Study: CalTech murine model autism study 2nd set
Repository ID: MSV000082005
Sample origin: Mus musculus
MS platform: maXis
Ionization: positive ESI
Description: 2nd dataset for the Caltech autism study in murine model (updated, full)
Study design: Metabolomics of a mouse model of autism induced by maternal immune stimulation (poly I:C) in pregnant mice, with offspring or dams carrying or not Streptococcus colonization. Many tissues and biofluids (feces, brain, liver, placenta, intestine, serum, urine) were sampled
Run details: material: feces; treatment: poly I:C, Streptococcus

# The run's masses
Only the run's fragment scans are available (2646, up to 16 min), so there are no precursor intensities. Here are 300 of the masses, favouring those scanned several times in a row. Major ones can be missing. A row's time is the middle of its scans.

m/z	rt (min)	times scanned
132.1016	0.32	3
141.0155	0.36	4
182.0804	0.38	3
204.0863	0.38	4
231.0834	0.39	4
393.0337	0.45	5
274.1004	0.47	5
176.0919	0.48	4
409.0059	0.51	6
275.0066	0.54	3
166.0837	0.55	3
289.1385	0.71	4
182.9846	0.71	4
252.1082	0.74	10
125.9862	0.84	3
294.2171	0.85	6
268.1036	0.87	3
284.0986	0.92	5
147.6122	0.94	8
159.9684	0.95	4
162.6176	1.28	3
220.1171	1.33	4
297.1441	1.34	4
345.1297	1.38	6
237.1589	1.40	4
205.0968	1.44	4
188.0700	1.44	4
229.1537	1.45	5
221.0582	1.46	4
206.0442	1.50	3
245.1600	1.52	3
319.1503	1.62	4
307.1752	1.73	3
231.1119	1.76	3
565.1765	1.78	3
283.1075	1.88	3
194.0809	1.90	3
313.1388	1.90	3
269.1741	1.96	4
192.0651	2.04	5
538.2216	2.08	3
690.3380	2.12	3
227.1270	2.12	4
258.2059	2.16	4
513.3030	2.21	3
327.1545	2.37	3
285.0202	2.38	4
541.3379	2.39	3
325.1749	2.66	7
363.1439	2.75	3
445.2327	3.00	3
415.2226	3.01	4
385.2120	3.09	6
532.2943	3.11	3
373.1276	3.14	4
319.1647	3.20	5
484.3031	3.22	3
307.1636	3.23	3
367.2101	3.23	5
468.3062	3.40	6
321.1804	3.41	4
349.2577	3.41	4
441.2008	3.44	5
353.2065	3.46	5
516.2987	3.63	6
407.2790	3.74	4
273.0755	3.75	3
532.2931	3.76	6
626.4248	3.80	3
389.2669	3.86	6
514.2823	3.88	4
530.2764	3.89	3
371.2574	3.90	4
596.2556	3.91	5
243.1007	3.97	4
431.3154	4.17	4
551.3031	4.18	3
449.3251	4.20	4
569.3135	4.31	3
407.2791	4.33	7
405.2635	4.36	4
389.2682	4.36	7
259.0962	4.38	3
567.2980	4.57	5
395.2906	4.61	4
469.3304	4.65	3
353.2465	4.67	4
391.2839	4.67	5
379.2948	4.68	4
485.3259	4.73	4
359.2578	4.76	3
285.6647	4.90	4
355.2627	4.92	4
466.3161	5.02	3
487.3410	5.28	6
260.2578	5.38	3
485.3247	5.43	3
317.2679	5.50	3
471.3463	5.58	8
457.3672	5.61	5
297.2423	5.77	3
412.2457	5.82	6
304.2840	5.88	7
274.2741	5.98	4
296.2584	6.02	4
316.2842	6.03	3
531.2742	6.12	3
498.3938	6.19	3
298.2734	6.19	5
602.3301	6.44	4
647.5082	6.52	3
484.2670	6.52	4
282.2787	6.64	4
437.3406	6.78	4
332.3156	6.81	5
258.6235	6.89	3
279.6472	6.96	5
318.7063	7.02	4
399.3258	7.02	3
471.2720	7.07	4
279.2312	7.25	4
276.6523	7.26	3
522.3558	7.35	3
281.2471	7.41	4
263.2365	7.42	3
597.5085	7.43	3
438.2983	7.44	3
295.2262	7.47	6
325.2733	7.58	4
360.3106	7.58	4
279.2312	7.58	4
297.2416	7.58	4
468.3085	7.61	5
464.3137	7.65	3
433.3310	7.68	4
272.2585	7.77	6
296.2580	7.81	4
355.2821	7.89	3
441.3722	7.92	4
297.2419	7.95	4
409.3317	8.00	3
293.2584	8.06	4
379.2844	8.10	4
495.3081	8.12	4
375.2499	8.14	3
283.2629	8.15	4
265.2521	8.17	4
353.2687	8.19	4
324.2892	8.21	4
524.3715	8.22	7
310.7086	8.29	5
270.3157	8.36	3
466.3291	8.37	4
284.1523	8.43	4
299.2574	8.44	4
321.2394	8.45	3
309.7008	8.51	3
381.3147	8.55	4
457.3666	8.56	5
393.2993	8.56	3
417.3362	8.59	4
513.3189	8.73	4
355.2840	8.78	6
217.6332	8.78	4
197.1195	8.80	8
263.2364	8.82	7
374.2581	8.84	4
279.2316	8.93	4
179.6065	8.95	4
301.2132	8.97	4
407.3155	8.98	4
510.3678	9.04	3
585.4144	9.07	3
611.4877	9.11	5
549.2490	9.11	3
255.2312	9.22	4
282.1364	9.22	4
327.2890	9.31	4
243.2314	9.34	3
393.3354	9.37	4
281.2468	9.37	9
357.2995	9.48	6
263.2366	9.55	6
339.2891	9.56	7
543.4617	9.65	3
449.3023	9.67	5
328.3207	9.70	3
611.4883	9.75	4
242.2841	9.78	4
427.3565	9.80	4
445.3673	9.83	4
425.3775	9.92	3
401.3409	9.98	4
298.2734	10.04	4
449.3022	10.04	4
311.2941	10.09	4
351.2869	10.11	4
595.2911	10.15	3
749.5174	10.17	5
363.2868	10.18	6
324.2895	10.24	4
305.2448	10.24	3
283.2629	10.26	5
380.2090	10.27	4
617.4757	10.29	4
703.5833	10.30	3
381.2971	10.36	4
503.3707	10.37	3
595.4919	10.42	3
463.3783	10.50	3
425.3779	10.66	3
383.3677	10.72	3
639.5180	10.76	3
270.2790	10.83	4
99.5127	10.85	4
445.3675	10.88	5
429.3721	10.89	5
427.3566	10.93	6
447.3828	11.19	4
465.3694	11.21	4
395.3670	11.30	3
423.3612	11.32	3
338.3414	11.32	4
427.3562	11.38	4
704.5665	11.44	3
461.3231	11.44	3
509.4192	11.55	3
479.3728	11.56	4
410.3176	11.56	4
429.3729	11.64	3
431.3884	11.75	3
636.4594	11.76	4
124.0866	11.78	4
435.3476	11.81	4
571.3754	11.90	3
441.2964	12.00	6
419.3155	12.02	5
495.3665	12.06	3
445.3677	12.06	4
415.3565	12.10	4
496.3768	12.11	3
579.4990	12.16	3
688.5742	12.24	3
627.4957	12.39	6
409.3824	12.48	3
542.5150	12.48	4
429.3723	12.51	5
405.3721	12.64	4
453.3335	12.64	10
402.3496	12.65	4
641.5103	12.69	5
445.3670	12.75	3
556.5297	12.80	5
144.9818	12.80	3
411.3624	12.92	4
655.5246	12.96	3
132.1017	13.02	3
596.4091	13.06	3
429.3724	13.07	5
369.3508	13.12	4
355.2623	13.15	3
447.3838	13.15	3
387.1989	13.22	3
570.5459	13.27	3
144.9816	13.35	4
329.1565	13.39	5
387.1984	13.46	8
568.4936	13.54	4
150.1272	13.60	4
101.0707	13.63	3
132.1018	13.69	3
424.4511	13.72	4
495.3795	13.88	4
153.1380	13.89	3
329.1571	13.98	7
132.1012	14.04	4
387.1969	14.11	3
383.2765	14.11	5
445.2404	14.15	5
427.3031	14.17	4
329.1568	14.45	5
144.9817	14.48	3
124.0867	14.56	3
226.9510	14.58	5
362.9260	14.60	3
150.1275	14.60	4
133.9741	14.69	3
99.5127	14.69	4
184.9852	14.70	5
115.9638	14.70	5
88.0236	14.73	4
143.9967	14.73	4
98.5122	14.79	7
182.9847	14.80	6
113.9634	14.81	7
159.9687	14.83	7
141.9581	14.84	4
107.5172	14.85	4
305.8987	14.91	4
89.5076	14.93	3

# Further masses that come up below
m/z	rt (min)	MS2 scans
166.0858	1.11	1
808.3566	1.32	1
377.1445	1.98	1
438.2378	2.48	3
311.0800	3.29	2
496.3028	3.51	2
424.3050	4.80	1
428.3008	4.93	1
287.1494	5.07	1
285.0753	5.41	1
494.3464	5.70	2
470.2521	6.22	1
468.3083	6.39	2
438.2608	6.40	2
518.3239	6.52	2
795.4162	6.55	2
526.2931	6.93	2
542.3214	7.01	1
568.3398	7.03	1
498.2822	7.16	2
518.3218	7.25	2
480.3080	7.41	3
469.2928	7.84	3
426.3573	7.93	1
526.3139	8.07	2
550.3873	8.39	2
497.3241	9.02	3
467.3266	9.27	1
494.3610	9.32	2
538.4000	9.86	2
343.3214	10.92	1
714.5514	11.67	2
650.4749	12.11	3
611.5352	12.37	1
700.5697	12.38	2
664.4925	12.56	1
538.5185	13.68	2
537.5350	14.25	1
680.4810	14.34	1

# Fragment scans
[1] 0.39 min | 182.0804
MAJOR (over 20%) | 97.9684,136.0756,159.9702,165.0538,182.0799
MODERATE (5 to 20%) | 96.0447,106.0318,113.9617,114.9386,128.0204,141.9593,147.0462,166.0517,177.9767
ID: [M+H]+ of C9H11NO3, probably Tyrosine, NC(Cc1ccc(O)cc1)C(=O)O.

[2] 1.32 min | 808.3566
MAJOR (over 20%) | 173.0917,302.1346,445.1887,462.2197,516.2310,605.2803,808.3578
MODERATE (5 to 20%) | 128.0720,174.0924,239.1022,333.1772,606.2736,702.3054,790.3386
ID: Tentatively CC(=O)NC1C(O)OC(CO)C(O)C1OC(C)C(=O)NC(C)C(=O)NC(CCC(=O)NC(CCCC(N)C(=O)O)C(=O)NC(C)C(=O)NC(C)C(=O)O)C(=O)O or a related isomer (C32H53N7O17, [M+H]+). (p = 0.59).
Assigned peaks: 808.3578 C32H54N7O17+ (precursor); 462.2197 C18H32N5O9+; 445.1887 C13H29N6O11+; 333.1772 C13H25N4O6+; 239.1022 C11H15N2O4+; 173.0917 C7H13N2O3+

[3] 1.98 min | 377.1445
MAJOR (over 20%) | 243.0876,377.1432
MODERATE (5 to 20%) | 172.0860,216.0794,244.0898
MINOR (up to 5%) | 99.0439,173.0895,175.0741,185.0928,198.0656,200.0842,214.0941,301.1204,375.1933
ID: [M+H]+ of C17H20N4O6: Riboflavin, Cc1cc2nc3c(=O)[nH]c(=O)nc-3n(CC(O)C(O)C(O)CO)c2cc1C, or an isomer much like it. (p = 0.92). Class: Pteridines and derivatives.
Possible structures for C17H20N4O6 [M+H]+ (probability): Riboflavin, Cc1cc2nc3c(=O)[nH]c(=O)nc-3n(CC(O)C(O)C(O)CO)c2cc1C: 45%; something else: 55%
Assigned peaks: 377.1432 C17H21N4O6+ (precursor); 243.0876 C12H11N4O2+; 198.0656 C11H8N3O+; 185.0928 C8H13N2O3+; 172.0860 C10H10N3+; 99.0439 C5H7O2+

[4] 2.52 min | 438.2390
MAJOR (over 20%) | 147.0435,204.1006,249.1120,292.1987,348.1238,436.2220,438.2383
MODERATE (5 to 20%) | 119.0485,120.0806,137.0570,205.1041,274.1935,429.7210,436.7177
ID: [M+H]+ of C25H31N3O4; best candidate, uncertain: Dicoumaroyl Spermidine, O=C(C=Cc1ccc(O)cc1)NCCCCNCCCNC(=O)C=Cc1ccc(O)cc1.

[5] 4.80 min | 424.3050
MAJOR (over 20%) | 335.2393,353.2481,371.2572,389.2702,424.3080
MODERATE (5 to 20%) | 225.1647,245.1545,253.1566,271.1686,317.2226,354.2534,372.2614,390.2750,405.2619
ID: [M+NH4]+ of C24H38O5; probably 7-Ketodeoxycholic acid, CC(CCC(=O)O)C1CCC2C3C(=O)CC4CC(O)CCC4(C)C3CC(O)C12C or a near isomer. (p = 0.84). Class: Steroids and steroid derivatives.
Possible structures for C24H38O5 [M+NH4]+ (probability): 7-Ketodeoxycholic acid, CC(CCC(=O)O)C1CCC2C3C(=O)CC4CC(O)CCC4(C)C3CC(O)C12C: 42%; something else: 58%
Assigned peaks: 424.3080 C24H42NO5+ (precursor); 371.2572 C24H35O3+; 353.2481 C24H33O2+

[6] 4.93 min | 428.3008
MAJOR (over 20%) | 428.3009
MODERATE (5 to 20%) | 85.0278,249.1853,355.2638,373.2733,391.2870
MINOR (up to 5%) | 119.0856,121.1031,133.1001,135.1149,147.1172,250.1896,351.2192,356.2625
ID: [M+H]+ of CAR 16:2;O2, C23H41NO6 (rule-based lipid annotation). Only the carbons, unsaturation and extra oxygens of the chain are known.
Assigned peaks: 428.3009 C23H42NO6+ (precursor); 249.1853 C16H25O2+; 147.1172 C11H15+; 133.1001 C10H13+; 119.0856 C9H11+; 85.0278 C4H5O2+

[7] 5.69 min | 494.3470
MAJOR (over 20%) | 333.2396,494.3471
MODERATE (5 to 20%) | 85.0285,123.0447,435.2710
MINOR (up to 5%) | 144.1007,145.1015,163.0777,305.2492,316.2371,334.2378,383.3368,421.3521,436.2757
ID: Lipid: CAR 21:4;O2 (C28H47NO6, [M+H]+).
Assigned peaks: 494.3471 C28H48NO6+ (precursor); 334.2378 C20H32NO3+; 145.1015 C11H13+; 144.1007 C7H14NO2+; 123.0447 C7H7O2+; 85.0285 C4H5O2+

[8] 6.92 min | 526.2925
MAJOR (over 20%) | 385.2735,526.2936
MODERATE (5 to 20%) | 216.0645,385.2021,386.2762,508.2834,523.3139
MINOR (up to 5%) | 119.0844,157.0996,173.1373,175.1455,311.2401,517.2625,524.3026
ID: Level 3: LPE 22:6 | C27H44NO7P | [M+H]+. Double-bond position and branching are not determined.
Assigned peaks: 526.2936 C27H45NO7P+ (precursor); 508.2834 C27H43NO6P+; 385.2735 C25H37O3+; 385.2021 C19H32NO5P+•; 216.0645 C12H10NO3+; 119.0844 C9H11+

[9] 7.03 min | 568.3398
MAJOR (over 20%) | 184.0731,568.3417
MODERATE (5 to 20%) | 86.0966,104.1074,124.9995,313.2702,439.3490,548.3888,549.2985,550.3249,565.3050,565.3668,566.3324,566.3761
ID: lysophosphatidylcholine; LPC 22:6; C30H50NO7P; [M+H]+.
Assigned peaks: 568.3417 C30H51NO7P+ (precursor); 184.0731 C5H15NO4P+; 124.9995 C2H6O4P+; 104.1074 C5H14NO+; 86.0966 C5H12N+

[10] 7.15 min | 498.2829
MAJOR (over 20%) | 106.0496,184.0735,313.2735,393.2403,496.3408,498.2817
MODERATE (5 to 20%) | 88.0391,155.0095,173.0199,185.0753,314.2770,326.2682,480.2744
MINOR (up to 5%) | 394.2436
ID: Lipid LPS 16:0 (C22H44NO9P, [M+H]+); chains and positions are not fixed. (p = 0.91).
Assigned peaks: 498.2817 C22H45NO9P+ (precursor); 393.2403 C19H38O6P+; 326.2682 C19H36NO3+; 313.2735 C19H37O3+; 184.0735 C5H15NO4P+; 173.0199 C3H10O6P+; 155.0095 C3H8O5P+; 106.0496 C3H8NO3+; 88.0391 C3H6NO2+

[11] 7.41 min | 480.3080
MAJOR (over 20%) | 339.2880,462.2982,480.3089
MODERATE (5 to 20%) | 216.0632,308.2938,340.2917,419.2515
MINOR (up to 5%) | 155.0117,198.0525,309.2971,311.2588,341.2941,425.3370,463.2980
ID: Level 3: LPE 18:1 | C23H46NO7P | [M+H]+. The chain is known only by its carbons and double bonds.
Assigned peaks: 480.3089 C23H47NO7P+ (precursor); 462.2982 C23H45NO6P+; 339.2880 C21H39O3+; 308.2938 C20H38NO+; 216.0632 C5H15NO6P+

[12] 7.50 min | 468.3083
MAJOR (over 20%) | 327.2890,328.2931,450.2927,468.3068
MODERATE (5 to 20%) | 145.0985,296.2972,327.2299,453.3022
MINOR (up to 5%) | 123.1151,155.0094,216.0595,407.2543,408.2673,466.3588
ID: Level 3: LPE 17:0 | C22H46NO7P | [M+H]+.
Assigned peaks: 468.3068 C22H47NO7P+ (precursor); 327.2890 C20H39O3+; 327.2299 C15H36O5P+; 155.0094 C3H8O5P+

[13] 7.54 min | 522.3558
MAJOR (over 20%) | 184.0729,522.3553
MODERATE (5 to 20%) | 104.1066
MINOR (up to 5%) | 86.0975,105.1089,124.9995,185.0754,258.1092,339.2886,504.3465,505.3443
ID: Lipid: LPC 18:1 (C26H52NO7P, [M+H]+).
Assigned peaks: 522.3553 C26H53NO7P+ (precursor); 339.2886 C21H39O3+; 184.0729 C5H15NO4P+; 124.9995 C2H6O4P+; 104.1066 C5H14NO+

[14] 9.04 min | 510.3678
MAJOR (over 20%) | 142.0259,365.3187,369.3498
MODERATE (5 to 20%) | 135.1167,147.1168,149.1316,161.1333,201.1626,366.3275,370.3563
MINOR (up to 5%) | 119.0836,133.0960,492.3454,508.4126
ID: Level 3: C29H52NO4P | [M+H]+ | CC(C)CCCC(C)C1CCC2C3CC=C4CC(OP(=O)(O)OCCN)CCC4(C)C3CCC12C or isomer.
Assigned peaks: 369.3498 C27H45+; 201.1626 C15H21+; 149.1316 C11H17+; 147.1168 C11H15+; 142.0259 C2H9NO4P+; 135.1167 C10H15+

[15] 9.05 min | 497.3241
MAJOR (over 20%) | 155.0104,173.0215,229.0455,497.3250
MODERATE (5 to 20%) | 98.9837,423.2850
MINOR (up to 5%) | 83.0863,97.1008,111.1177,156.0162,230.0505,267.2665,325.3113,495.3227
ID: Lipid LPG O-18:1 (C24H49O8P, [M+H]+); chains and positions are not fixed. (p = 0.90).
Assigned peaks: 497.3250 C24H50O8P+ (precursor); 423.2850 C21H44O6P+; 173.0215 C3H10O6P+; 155.0104 C3H8O5P+; 98.9837 H4O4P+

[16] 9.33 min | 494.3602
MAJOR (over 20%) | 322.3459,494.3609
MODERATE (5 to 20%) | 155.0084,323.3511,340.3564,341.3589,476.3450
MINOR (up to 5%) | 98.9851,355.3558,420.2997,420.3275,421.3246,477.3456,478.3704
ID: Tentatively the lipid LPE O-20:1 (C25H52NO6P, [M+H]+). This scan alone may not settle the call. (p = 0.69).
Assigned peaks: 494.3609 C25H53NO6P+ (precursor); 355.3558 C23H47O2+; 340.3564 C22H46NO+; 322.3459 C22H44N+

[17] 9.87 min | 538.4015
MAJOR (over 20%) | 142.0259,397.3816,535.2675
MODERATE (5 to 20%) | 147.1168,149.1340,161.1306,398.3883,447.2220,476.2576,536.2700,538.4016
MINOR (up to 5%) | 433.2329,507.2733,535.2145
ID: [M+H]+ of C31H56NO4P; probably CCC(CCC(C)C1CCC2C3CC=C4CC(OP(=O)(O)OCCN)CCC4(C)C3CCC12C)C(C)C or a near isomer. (p = 0.74). Class: Steroids and steroid derivatives.
Possible structures for C31H56NO4P [M+H]+ (probability): CCC(CCC(C)C1CCC2C3CC=C4CC(OP(=O)(O)OCCN)CCC4(C)C3CCC12C)C(C)C: 38%; something else: 62%
Assigned peaks: 538.4016 C31H57NO4P+ (precursor); 397.3816 C29H49+; 147.1168 C11H15+; 142.0259 C2H9NO4P+

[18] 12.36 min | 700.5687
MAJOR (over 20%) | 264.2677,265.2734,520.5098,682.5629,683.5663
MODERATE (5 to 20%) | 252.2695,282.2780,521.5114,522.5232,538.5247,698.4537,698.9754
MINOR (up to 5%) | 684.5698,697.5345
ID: [M+H]+ of HexCer 18:1;O2/16:0, C40H77NO8 (rule-based lipid annotation).
Assigned peaks: 682.5629 C40H76NO7+; 522.5232 C34H68NO2+; 520.5098 C34H66NO2+; 282.2780 C18H36NO+; 264.2677 C18H34N+

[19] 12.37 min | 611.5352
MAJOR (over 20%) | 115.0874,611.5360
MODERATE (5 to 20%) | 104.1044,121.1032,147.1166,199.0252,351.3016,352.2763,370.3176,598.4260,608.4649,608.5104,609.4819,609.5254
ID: Tentatively NAOrn 15:0/16:0, CCCCCCCCCCCCCCC(=O)OC(CCCCCCCC)CCCCCCC(=O)NC(CCCN)C(=O)O or a related isomer (C36H70N2O5, [M+H]+).

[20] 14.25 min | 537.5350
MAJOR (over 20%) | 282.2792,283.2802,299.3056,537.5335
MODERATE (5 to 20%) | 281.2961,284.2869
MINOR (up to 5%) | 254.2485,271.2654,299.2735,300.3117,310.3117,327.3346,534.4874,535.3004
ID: Tentatively N-[2-(hexadecanoylamino)ethyl]hexadecanamide, CCCCCCCCCCCCCCCC(=O)NCCNC(=O)CCCCCCCCCCCCCCC or a related isomer (C34H68N2O2, [M+H]+). (p = 0.66). Class: Fatty Acyls. This scan alone may not settle the call.
Assigned peaks: 537.5335 C34H69N2O2+ (precursor); 299.3056 C18H39N2O+; 282.2792 C18H36NO+

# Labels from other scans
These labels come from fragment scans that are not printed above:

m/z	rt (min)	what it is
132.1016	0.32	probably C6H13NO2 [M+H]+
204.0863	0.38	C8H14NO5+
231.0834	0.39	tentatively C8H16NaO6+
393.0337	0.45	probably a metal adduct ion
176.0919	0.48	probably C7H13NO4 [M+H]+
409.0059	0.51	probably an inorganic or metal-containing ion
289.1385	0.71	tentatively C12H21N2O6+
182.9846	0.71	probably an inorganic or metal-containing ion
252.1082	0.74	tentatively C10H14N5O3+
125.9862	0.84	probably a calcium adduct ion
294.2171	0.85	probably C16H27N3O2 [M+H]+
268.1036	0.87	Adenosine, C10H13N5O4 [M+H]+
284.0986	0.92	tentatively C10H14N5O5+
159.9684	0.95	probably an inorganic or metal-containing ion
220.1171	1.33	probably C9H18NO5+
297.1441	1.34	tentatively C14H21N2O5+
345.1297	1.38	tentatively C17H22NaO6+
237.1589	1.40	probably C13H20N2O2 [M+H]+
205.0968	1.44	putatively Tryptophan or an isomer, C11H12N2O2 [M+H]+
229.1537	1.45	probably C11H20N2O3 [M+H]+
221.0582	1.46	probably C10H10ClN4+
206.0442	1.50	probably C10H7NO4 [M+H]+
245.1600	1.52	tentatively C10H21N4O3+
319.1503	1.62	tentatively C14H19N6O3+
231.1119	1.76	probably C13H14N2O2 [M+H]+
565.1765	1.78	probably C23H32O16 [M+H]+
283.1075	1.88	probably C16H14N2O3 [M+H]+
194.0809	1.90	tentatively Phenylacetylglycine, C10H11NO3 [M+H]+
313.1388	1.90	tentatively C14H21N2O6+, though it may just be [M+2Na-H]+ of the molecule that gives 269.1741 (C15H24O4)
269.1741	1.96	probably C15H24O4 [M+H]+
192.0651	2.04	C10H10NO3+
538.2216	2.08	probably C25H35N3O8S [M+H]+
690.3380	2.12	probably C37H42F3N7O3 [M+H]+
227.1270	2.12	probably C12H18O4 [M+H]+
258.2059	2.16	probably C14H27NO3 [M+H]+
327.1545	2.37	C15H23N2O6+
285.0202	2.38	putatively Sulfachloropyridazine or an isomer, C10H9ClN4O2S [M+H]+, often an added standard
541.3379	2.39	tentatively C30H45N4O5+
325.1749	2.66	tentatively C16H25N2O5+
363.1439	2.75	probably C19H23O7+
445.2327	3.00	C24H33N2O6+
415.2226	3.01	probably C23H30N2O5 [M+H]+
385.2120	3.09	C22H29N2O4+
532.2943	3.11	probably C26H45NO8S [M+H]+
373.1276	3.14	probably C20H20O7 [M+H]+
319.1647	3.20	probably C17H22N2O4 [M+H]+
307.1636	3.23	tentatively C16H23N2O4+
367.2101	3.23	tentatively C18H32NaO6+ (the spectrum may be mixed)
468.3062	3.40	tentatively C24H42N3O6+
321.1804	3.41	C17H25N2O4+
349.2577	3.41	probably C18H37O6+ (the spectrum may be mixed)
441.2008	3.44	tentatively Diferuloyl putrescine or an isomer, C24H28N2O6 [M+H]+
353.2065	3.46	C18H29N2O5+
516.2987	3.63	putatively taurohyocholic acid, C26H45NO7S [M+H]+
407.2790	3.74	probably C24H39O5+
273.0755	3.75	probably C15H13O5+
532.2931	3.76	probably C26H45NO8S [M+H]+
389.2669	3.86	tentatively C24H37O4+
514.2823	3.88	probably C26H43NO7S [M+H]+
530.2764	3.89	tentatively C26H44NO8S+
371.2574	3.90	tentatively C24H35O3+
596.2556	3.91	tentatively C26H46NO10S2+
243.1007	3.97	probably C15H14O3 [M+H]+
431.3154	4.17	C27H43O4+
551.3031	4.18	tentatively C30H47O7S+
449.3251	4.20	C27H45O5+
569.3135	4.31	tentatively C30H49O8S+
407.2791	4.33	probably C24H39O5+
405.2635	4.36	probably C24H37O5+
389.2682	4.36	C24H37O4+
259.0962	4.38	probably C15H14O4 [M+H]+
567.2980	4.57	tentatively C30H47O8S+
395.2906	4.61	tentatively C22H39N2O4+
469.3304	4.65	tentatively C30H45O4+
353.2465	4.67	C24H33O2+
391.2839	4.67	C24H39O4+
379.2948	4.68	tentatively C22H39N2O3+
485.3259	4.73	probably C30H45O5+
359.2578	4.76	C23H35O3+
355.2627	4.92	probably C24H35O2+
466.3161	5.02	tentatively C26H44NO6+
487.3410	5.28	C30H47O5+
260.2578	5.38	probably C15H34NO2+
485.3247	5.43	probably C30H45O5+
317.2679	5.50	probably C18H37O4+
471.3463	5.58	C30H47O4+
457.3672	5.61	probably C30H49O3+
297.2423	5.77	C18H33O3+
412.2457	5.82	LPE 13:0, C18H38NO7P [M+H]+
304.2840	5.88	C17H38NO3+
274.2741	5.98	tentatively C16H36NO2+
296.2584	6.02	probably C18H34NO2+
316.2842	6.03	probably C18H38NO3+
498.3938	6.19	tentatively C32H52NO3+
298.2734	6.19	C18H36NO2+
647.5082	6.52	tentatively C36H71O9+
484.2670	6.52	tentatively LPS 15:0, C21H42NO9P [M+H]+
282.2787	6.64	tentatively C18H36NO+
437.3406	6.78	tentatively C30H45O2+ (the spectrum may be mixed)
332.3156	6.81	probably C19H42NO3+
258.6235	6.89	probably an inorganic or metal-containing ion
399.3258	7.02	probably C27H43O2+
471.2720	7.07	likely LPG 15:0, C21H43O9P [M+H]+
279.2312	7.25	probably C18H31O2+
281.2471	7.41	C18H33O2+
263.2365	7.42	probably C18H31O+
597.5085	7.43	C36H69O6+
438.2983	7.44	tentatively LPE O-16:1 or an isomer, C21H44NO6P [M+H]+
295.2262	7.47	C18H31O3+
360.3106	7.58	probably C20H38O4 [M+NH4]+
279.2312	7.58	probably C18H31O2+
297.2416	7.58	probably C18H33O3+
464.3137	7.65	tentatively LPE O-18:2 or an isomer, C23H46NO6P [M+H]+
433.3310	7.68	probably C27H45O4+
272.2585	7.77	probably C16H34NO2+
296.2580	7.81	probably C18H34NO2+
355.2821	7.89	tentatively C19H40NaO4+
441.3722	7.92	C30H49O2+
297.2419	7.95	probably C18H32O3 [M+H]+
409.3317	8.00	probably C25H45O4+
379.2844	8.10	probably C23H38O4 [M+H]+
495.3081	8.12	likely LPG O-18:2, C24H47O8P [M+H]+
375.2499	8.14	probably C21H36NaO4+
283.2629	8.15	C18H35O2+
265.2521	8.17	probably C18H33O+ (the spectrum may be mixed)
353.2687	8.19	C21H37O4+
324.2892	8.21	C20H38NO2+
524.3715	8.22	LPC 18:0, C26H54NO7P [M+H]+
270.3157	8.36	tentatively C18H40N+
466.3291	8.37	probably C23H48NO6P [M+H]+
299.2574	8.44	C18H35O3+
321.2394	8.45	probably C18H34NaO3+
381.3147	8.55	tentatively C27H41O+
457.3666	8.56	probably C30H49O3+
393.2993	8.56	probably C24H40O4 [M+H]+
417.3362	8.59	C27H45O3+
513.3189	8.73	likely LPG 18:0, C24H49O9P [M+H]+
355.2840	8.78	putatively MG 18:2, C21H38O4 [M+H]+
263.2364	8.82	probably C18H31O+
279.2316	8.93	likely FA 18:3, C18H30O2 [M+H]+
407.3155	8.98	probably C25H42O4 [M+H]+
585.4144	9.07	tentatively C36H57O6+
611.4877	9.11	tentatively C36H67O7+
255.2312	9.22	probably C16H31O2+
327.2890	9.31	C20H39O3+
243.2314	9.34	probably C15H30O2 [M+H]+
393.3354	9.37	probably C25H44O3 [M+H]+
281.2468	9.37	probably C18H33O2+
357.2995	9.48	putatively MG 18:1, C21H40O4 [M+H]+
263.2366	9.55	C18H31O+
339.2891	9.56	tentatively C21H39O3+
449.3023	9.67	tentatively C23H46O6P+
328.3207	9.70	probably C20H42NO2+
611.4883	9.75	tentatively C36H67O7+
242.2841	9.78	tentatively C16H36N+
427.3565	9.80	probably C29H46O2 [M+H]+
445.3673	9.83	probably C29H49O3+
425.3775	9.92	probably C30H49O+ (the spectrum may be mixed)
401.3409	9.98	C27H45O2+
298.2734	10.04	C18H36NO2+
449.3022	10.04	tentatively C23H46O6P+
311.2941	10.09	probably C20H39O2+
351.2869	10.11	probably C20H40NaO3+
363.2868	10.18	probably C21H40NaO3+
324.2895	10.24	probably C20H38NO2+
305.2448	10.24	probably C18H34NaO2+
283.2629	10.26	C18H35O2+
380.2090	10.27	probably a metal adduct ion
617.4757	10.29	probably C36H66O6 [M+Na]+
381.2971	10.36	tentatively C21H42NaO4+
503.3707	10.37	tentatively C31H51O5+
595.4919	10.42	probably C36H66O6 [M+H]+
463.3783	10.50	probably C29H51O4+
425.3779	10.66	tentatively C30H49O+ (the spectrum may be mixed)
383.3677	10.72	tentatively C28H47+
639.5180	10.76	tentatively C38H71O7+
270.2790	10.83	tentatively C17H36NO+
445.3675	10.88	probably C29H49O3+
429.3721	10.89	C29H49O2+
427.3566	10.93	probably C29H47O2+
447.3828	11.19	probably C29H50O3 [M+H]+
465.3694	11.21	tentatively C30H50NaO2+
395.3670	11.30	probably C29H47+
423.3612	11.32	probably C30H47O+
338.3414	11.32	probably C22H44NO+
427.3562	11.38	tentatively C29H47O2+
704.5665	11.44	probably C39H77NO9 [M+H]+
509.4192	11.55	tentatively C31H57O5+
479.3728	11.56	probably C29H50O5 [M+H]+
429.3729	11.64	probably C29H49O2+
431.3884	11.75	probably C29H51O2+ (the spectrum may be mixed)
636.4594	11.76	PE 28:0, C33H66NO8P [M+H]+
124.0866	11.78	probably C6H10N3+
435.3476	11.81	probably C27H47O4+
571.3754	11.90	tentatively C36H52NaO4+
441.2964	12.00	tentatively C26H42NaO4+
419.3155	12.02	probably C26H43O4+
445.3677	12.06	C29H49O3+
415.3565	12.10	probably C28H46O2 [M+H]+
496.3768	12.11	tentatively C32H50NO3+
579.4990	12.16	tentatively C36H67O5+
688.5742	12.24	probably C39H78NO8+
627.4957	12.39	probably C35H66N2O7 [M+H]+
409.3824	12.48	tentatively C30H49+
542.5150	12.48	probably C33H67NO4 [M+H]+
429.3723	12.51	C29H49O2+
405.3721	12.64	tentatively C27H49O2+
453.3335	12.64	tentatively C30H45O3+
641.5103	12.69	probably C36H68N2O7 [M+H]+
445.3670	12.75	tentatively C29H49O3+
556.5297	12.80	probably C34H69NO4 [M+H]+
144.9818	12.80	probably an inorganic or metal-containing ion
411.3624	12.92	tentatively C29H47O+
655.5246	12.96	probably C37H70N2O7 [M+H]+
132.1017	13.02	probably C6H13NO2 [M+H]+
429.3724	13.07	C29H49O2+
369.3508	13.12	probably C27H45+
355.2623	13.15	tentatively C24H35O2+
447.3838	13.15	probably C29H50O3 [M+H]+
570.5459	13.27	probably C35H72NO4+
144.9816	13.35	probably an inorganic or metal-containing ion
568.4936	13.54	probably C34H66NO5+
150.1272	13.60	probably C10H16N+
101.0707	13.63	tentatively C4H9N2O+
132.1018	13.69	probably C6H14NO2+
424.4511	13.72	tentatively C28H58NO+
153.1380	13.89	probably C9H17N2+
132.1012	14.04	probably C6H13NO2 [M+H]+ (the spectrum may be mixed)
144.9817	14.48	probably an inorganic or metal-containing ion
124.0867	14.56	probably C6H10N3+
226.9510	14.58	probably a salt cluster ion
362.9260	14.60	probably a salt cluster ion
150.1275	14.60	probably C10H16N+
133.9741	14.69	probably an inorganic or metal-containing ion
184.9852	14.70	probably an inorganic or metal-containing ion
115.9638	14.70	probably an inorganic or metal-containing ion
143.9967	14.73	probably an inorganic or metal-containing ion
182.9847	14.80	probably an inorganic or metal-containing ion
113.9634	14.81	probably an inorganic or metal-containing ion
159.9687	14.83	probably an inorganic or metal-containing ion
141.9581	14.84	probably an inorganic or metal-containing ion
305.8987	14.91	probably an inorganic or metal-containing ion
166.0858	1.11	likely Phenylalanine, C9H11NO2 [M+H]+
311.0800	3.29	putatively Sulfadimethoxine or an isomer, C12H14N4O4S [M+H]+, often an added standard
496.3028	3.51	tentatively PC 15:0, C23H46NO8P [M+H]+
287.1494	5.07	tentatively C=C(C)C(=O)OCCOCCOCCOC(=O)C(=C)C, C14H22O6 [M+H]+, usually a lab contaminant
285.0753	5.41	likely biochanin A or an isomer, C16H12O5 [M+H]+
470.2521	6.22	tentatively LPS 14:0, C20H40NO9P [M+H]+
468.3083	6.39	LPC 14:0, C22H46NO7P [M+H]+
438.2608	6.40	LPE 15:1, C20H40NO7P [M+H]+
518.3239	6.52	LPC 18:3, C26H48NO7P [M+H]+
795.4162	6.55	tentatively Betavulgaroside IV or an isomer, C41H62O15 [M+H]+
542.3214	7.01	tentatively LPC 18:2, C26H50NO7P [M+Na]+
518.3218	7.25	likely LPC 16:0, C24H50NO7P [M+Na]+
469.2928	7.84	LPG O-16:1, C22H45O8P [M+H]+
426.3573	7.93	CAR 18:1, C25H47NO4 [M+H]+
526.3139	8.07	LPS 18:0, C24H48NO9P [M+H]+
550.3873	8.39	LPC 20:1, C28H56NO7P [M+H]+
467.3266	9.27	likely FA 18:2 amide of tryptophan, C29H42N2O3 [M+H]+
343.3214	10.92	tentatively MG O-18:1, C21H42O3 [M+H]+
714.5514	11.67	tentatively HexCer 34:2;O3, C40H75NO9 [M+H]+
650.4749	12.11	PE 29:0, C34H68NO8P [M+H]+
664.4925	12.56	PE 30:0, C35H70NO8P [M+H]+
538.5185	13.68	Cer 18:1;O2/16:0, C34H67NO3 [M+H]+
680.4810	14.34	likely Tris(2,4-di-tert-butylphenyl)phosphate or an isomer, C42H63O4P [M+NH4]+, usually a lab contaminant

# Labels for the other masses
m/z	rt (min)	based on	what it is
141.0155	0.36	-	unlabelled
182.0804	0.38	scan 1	likely Tyrosine, C9H11NO3 [M+H]+
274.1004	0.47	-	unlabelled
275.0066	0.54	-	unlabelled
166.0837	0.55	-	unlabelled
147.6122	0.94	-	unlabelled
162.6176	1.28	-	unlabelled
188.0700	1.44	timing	probably [M+H-NH3]+ of the molecule that gives 205.0968 (putatively Tryptophan or an isomer)
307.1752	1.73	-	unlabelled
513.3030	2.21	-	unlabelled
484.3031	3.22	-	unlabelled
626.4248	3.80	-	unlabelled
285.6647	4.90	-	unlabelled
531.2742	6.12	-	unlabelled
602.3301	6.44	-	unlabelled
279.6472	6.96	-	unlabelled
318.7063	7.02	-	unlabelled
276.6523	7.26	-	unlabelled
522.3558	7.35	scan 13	LPC 18:1, C26H52NO7P [M+H]+
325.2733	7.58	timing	probably [M+H-H2O]+ of the molecule that gives 360.3106 (C20H38O4)
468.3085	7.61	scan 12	LPE 17:0, C22H46NO7P [M+H]+
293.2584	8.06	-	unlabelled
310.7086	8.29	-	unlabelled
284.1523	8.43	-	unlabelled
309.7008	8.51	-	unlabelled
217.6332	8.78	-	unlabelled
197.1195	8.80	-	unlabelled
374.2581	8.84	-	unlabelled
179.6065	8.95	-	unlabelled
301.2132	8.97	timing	probably [M+Na]+ of the molecule that gives 279.2316 (likely FA 18:3)
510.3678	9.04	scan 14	tentatively CC(C)CCCC(C)C1CCC2C3CC=C4CC(OP(=O)(O)OCCN)CCC4(C)C3CCC12C or an isomer, C29H52NO4P [M+H]+
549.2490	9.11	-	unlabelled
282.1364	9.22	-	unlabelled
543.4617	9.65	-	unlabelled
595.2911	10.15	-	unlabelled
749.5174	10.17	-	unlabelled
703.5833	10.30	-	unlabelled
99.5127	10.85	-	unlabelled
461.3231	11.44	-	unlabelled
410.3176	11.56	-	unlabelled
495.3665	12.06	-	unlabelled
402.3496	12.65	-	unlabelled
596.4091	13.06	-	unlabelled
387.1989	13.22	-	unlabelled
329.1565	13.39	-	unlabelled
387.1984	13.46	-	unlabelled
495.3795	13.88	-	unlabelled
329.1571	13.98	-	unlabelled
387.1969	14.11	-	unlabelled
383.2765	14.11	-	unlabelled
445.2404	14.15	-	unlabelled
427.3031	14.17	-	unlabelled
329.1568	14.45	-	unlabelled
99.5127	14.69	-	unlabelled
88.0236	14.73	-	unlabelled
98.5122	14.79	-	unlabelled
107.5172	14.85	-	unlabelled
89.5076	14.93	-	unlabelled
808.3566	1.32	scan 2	tentatively CC(=O)NC1C(O)OC(CO)C(O)C1OC(C)C(=O)NC(C)C(=O)NC(CCC(=O)NC(CCCC(N)C(=O)O)C(=O)NC(C)C(=O)NC(C)C(=O)O)C(=O)O or an isomer, C32H53N7O17 [M+H]+
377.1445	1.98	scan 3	Riboflavin or an isomer, C17H20N4O6 [M+H]+
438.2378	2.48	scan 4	tentatively Dicoumaroyl Spermidine, C25H31N3O4 [M+H]+
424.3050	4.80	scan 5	likely 7-Ketodeoxycholic acid or an isomer, C24H38O5 [M+NH4]+
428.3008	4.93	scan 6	CAR 16:2;O2, C23H41NO6 [M+H]+
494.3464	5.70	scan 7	CAR 21:4;O2, C28H47NO6 [M+H]+
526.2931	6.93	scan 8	LPE 22:6, C27H44NO7P [M+H]+
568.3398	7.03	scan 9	LPC 22:6, C30H50NO7P [M+H]+
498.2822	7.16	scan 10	LPS 16:0, C22H44NO9P [M+H]+
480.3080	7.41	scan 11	LPE 18:1, C23H46NO7P [M+H]+
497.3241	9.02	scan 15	LPG O-18:1, C24H49O8P [M+H]+
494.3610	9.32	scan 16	tentatively LPE O-20:1, C25H52NO6P [M+H]+
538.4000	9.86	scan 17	likely CCC(CCC(C)C1CCC2C3CC=C4CC(OP(=O)(O)OCCN)CCC4(C)C3CCC12C)C(C)C or an isomer, C31H56NO4P [M+H]+
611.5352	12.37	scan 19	tentatively NAOrn 15:0/16:0 or an isomer, C36H70N2O5 [M+H]+
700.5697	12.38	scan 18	HexCer 18:1;O2/16:0, C40H77NO8 [M+H]+
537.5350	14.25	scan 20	tentatively N-[2-(hexadecanoylamino)ethyl]hexadecanamide or an isomer, C34H68N2O2 [M+H]+, usually a lab contaminant

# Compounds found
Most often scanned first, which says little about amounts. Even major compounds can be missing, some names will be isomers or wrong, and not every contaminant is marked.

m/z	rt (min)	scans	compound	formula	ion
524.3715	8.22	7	LPC 18:0	C26H54NO7P	[M+H]+
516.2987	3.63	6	putatively taurohyocholic acid	C26H45NO7S	[M+H]+
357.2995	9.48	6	putatively MG 18:1	C21H40O4	[M+H]+
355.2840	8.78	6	putatively MG 18:2	C21H38O4	[M+H]+
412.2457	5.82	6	LPE 13:0	C18H38NO7P	[M+H]+
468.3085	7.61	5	LPE 17:0	C22H46NO7P	[M+H]+
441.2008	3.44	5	tentatively Diferuloyl putrescine or an isomer	C24H28N2O6	[M+H]+
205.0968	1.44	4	putatively Tryptophan or an isomer	C11H12N2O2	[M+H]+
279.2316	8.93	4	likely FA 18:3	C18H30O2	[M+H]+
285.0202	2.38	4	putatively Sulfachloropyridazine or an isomer, often an added standard	C10H9ClN4O2S	[M+H]+
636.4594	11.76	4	PE 28:0	C33H66NO8P	[M+H]+
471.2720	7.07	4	likely LPG 15:0	C21H43O9P	[M+H]+
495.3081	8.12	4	likely LPG O-18:2	C24H47O8P	[M+H]+
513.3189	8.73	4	likely LPG 18:0	C24H49O9P	[M+H]+
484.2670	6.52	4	tentatively LPS 15:0	C21H42NO9P	[M+H]+
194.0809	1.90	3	tentatively Phenylacetylglycine	C10H11NO3	[M+H]+
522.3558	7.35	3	LPC 18:1	C26H52NO7P	[M+H]+
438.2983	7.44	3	tentatively LPE O-16:1 or an isomer	C21H44NO6P	[M+H]+
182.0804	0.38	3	likely Tyrosine	C9H11NO3	[M+H]+
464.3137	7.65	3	tentatively LPE O-18:2 or an isomer	C23H46NO6P	[M+H]+
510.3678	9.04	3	tentatively CC(C)CCCC(C)C1CCC2C3CC=C4CC(OP(=O)(O)OCCN)CCC4(C)C3CCC12C or an isomer	C29H52NO4P	[M+H]+
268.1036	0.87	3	Adenosine	C10H13N5O4	[M+H]+
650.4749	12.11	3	PE 29:0	C34H68NO8P	[M+H]+
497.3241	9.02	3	LPG O-18:1	C24H49O8P	[M+H]+
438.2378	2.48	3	tentatively Dicoumaroyl Spermidine	C25H31N3O4	[M+H]+
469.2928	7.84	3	LPG O-16:1	C22H45O8P	[M+H]+
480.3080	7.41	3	LPE 18:1	C23H46NO7P	[M+H]+
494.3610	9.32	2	tentatively LPE O-20:1	C25H52NO6P	[M+H]+
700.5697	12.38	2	HexCer 18:1;O2/16:0	C40H77NO8	[M+H]+
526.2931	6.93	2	LPE 22:6	C27H44NO7P	[M+H]+
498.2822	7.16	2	LPS 16:0	C22H44NO9P	[M+H]+
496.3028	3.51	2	tentatively PC 15:0	C23H46NO8P	[M+H]+
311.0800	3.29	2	putatively Sulfadimethoxine or an isomer, often an added standard	C12H14N4O4S	[M+H]+
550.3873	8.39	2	LPC 20:1	C28H56NO7P	[M+H]+
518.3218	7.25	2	likely LPC 16:0	C24H50NO7P	[M+Na]+
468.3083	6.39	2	LPC 14:0	C22H46NO7P	[M+H]+
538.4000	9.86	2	likely CCC(CCC(C)C1CCC2C3CC=C4CC(OP(=O)(O)OCCN)CCC4(C)C3CCC12C)C(C)C or an isomer	C31H56NO4P	[M+H]+
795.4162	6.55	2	tentatively Betavulgaroside IV or an isomer	C41H62O15	[M+H]+
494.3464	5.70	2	CAR 21:4;O2	C28H47NO6	[M+H]+
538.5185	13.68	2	Cer 18:1;O2/16:0	C34H67NO3	[M+H]+
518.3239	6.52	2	LPC 18:3	C26H48NO7P	[M+H]+
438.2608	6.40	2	LPE 15:1	C20H40NO7P	[M+H]+
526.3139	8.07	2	LPS 18:0	C24H48NO9P	[M+H]+
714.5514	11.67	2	tentatively HexCer 34:2;O3	C40H75NO9	[M+H]+
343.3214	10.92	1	tentatively MG O-18:1	C21H42O3	[M+H]+
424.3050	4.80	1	likely 7-Ketodeoxycholic acid or an isomer	C24H38O5	[M+NH4]+
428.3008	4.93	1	CAR 16:2;O2	C23H41NO6	[M+H]+
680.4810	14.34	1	likely Tris(2,4-di-tert-butylphenyl)phosphate or an isomer, usually a lab contaminant	C42H63O4P	[M+NH4]+
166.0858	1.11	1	likely Phenylalanine	C9H11NO2	[M+H]+
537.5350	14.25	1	tentatively N-[2-(hexadecanoylamino)ethyl]hexadecanamide or an isomer, usually a lab contaminant	C34H68N2O2	[M+H]+
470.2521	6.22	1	tentatively LPS 14:0	C20H40NO9P	[M+H]+
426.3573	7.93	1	CAR 18:1	C25H47NO4	[M+H]+
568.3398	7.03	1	LPC 22:6	C30H50NO7P	[M+H]+
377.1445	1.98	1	Riboflavin or an isomer	C17H20N4O6	[M+H]+
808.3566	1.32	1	tentatively CC(=O)NC1C(O)OC(CO)C(O)C1OC(C)C(=O)NC(C)C(=O)NC(CCC(=O)NC(CCCC(N)C(=O)O)C(=O)NC(C)C(=O)NC(C)C(=O)O)C(=O)O or an isomer	C32H53N7O17	[M+H]+
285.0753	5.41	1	likely biochanin A or an isomer	C16H12O5	[M+H]+
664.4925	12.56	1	PE 30:0	C35H70NO8P	[M+H]+
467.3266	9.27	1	likely FA 18:2 amide of tryptophan	C29H42N2O3	[M+H]+
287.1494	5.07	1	tentatively C=C(C)C(=O)OCCOCCOCCOC(=O)C(=C)C, usually a lab contaminant	C14H22O6	[M+H]+
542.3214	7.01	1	tentatively LPC 18:2	C26H50NO7P	[M+Na]+
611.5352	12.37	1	tentatively NAOrn 15:0/16:0 or an isomer	C36H70N2O5	[M+H]+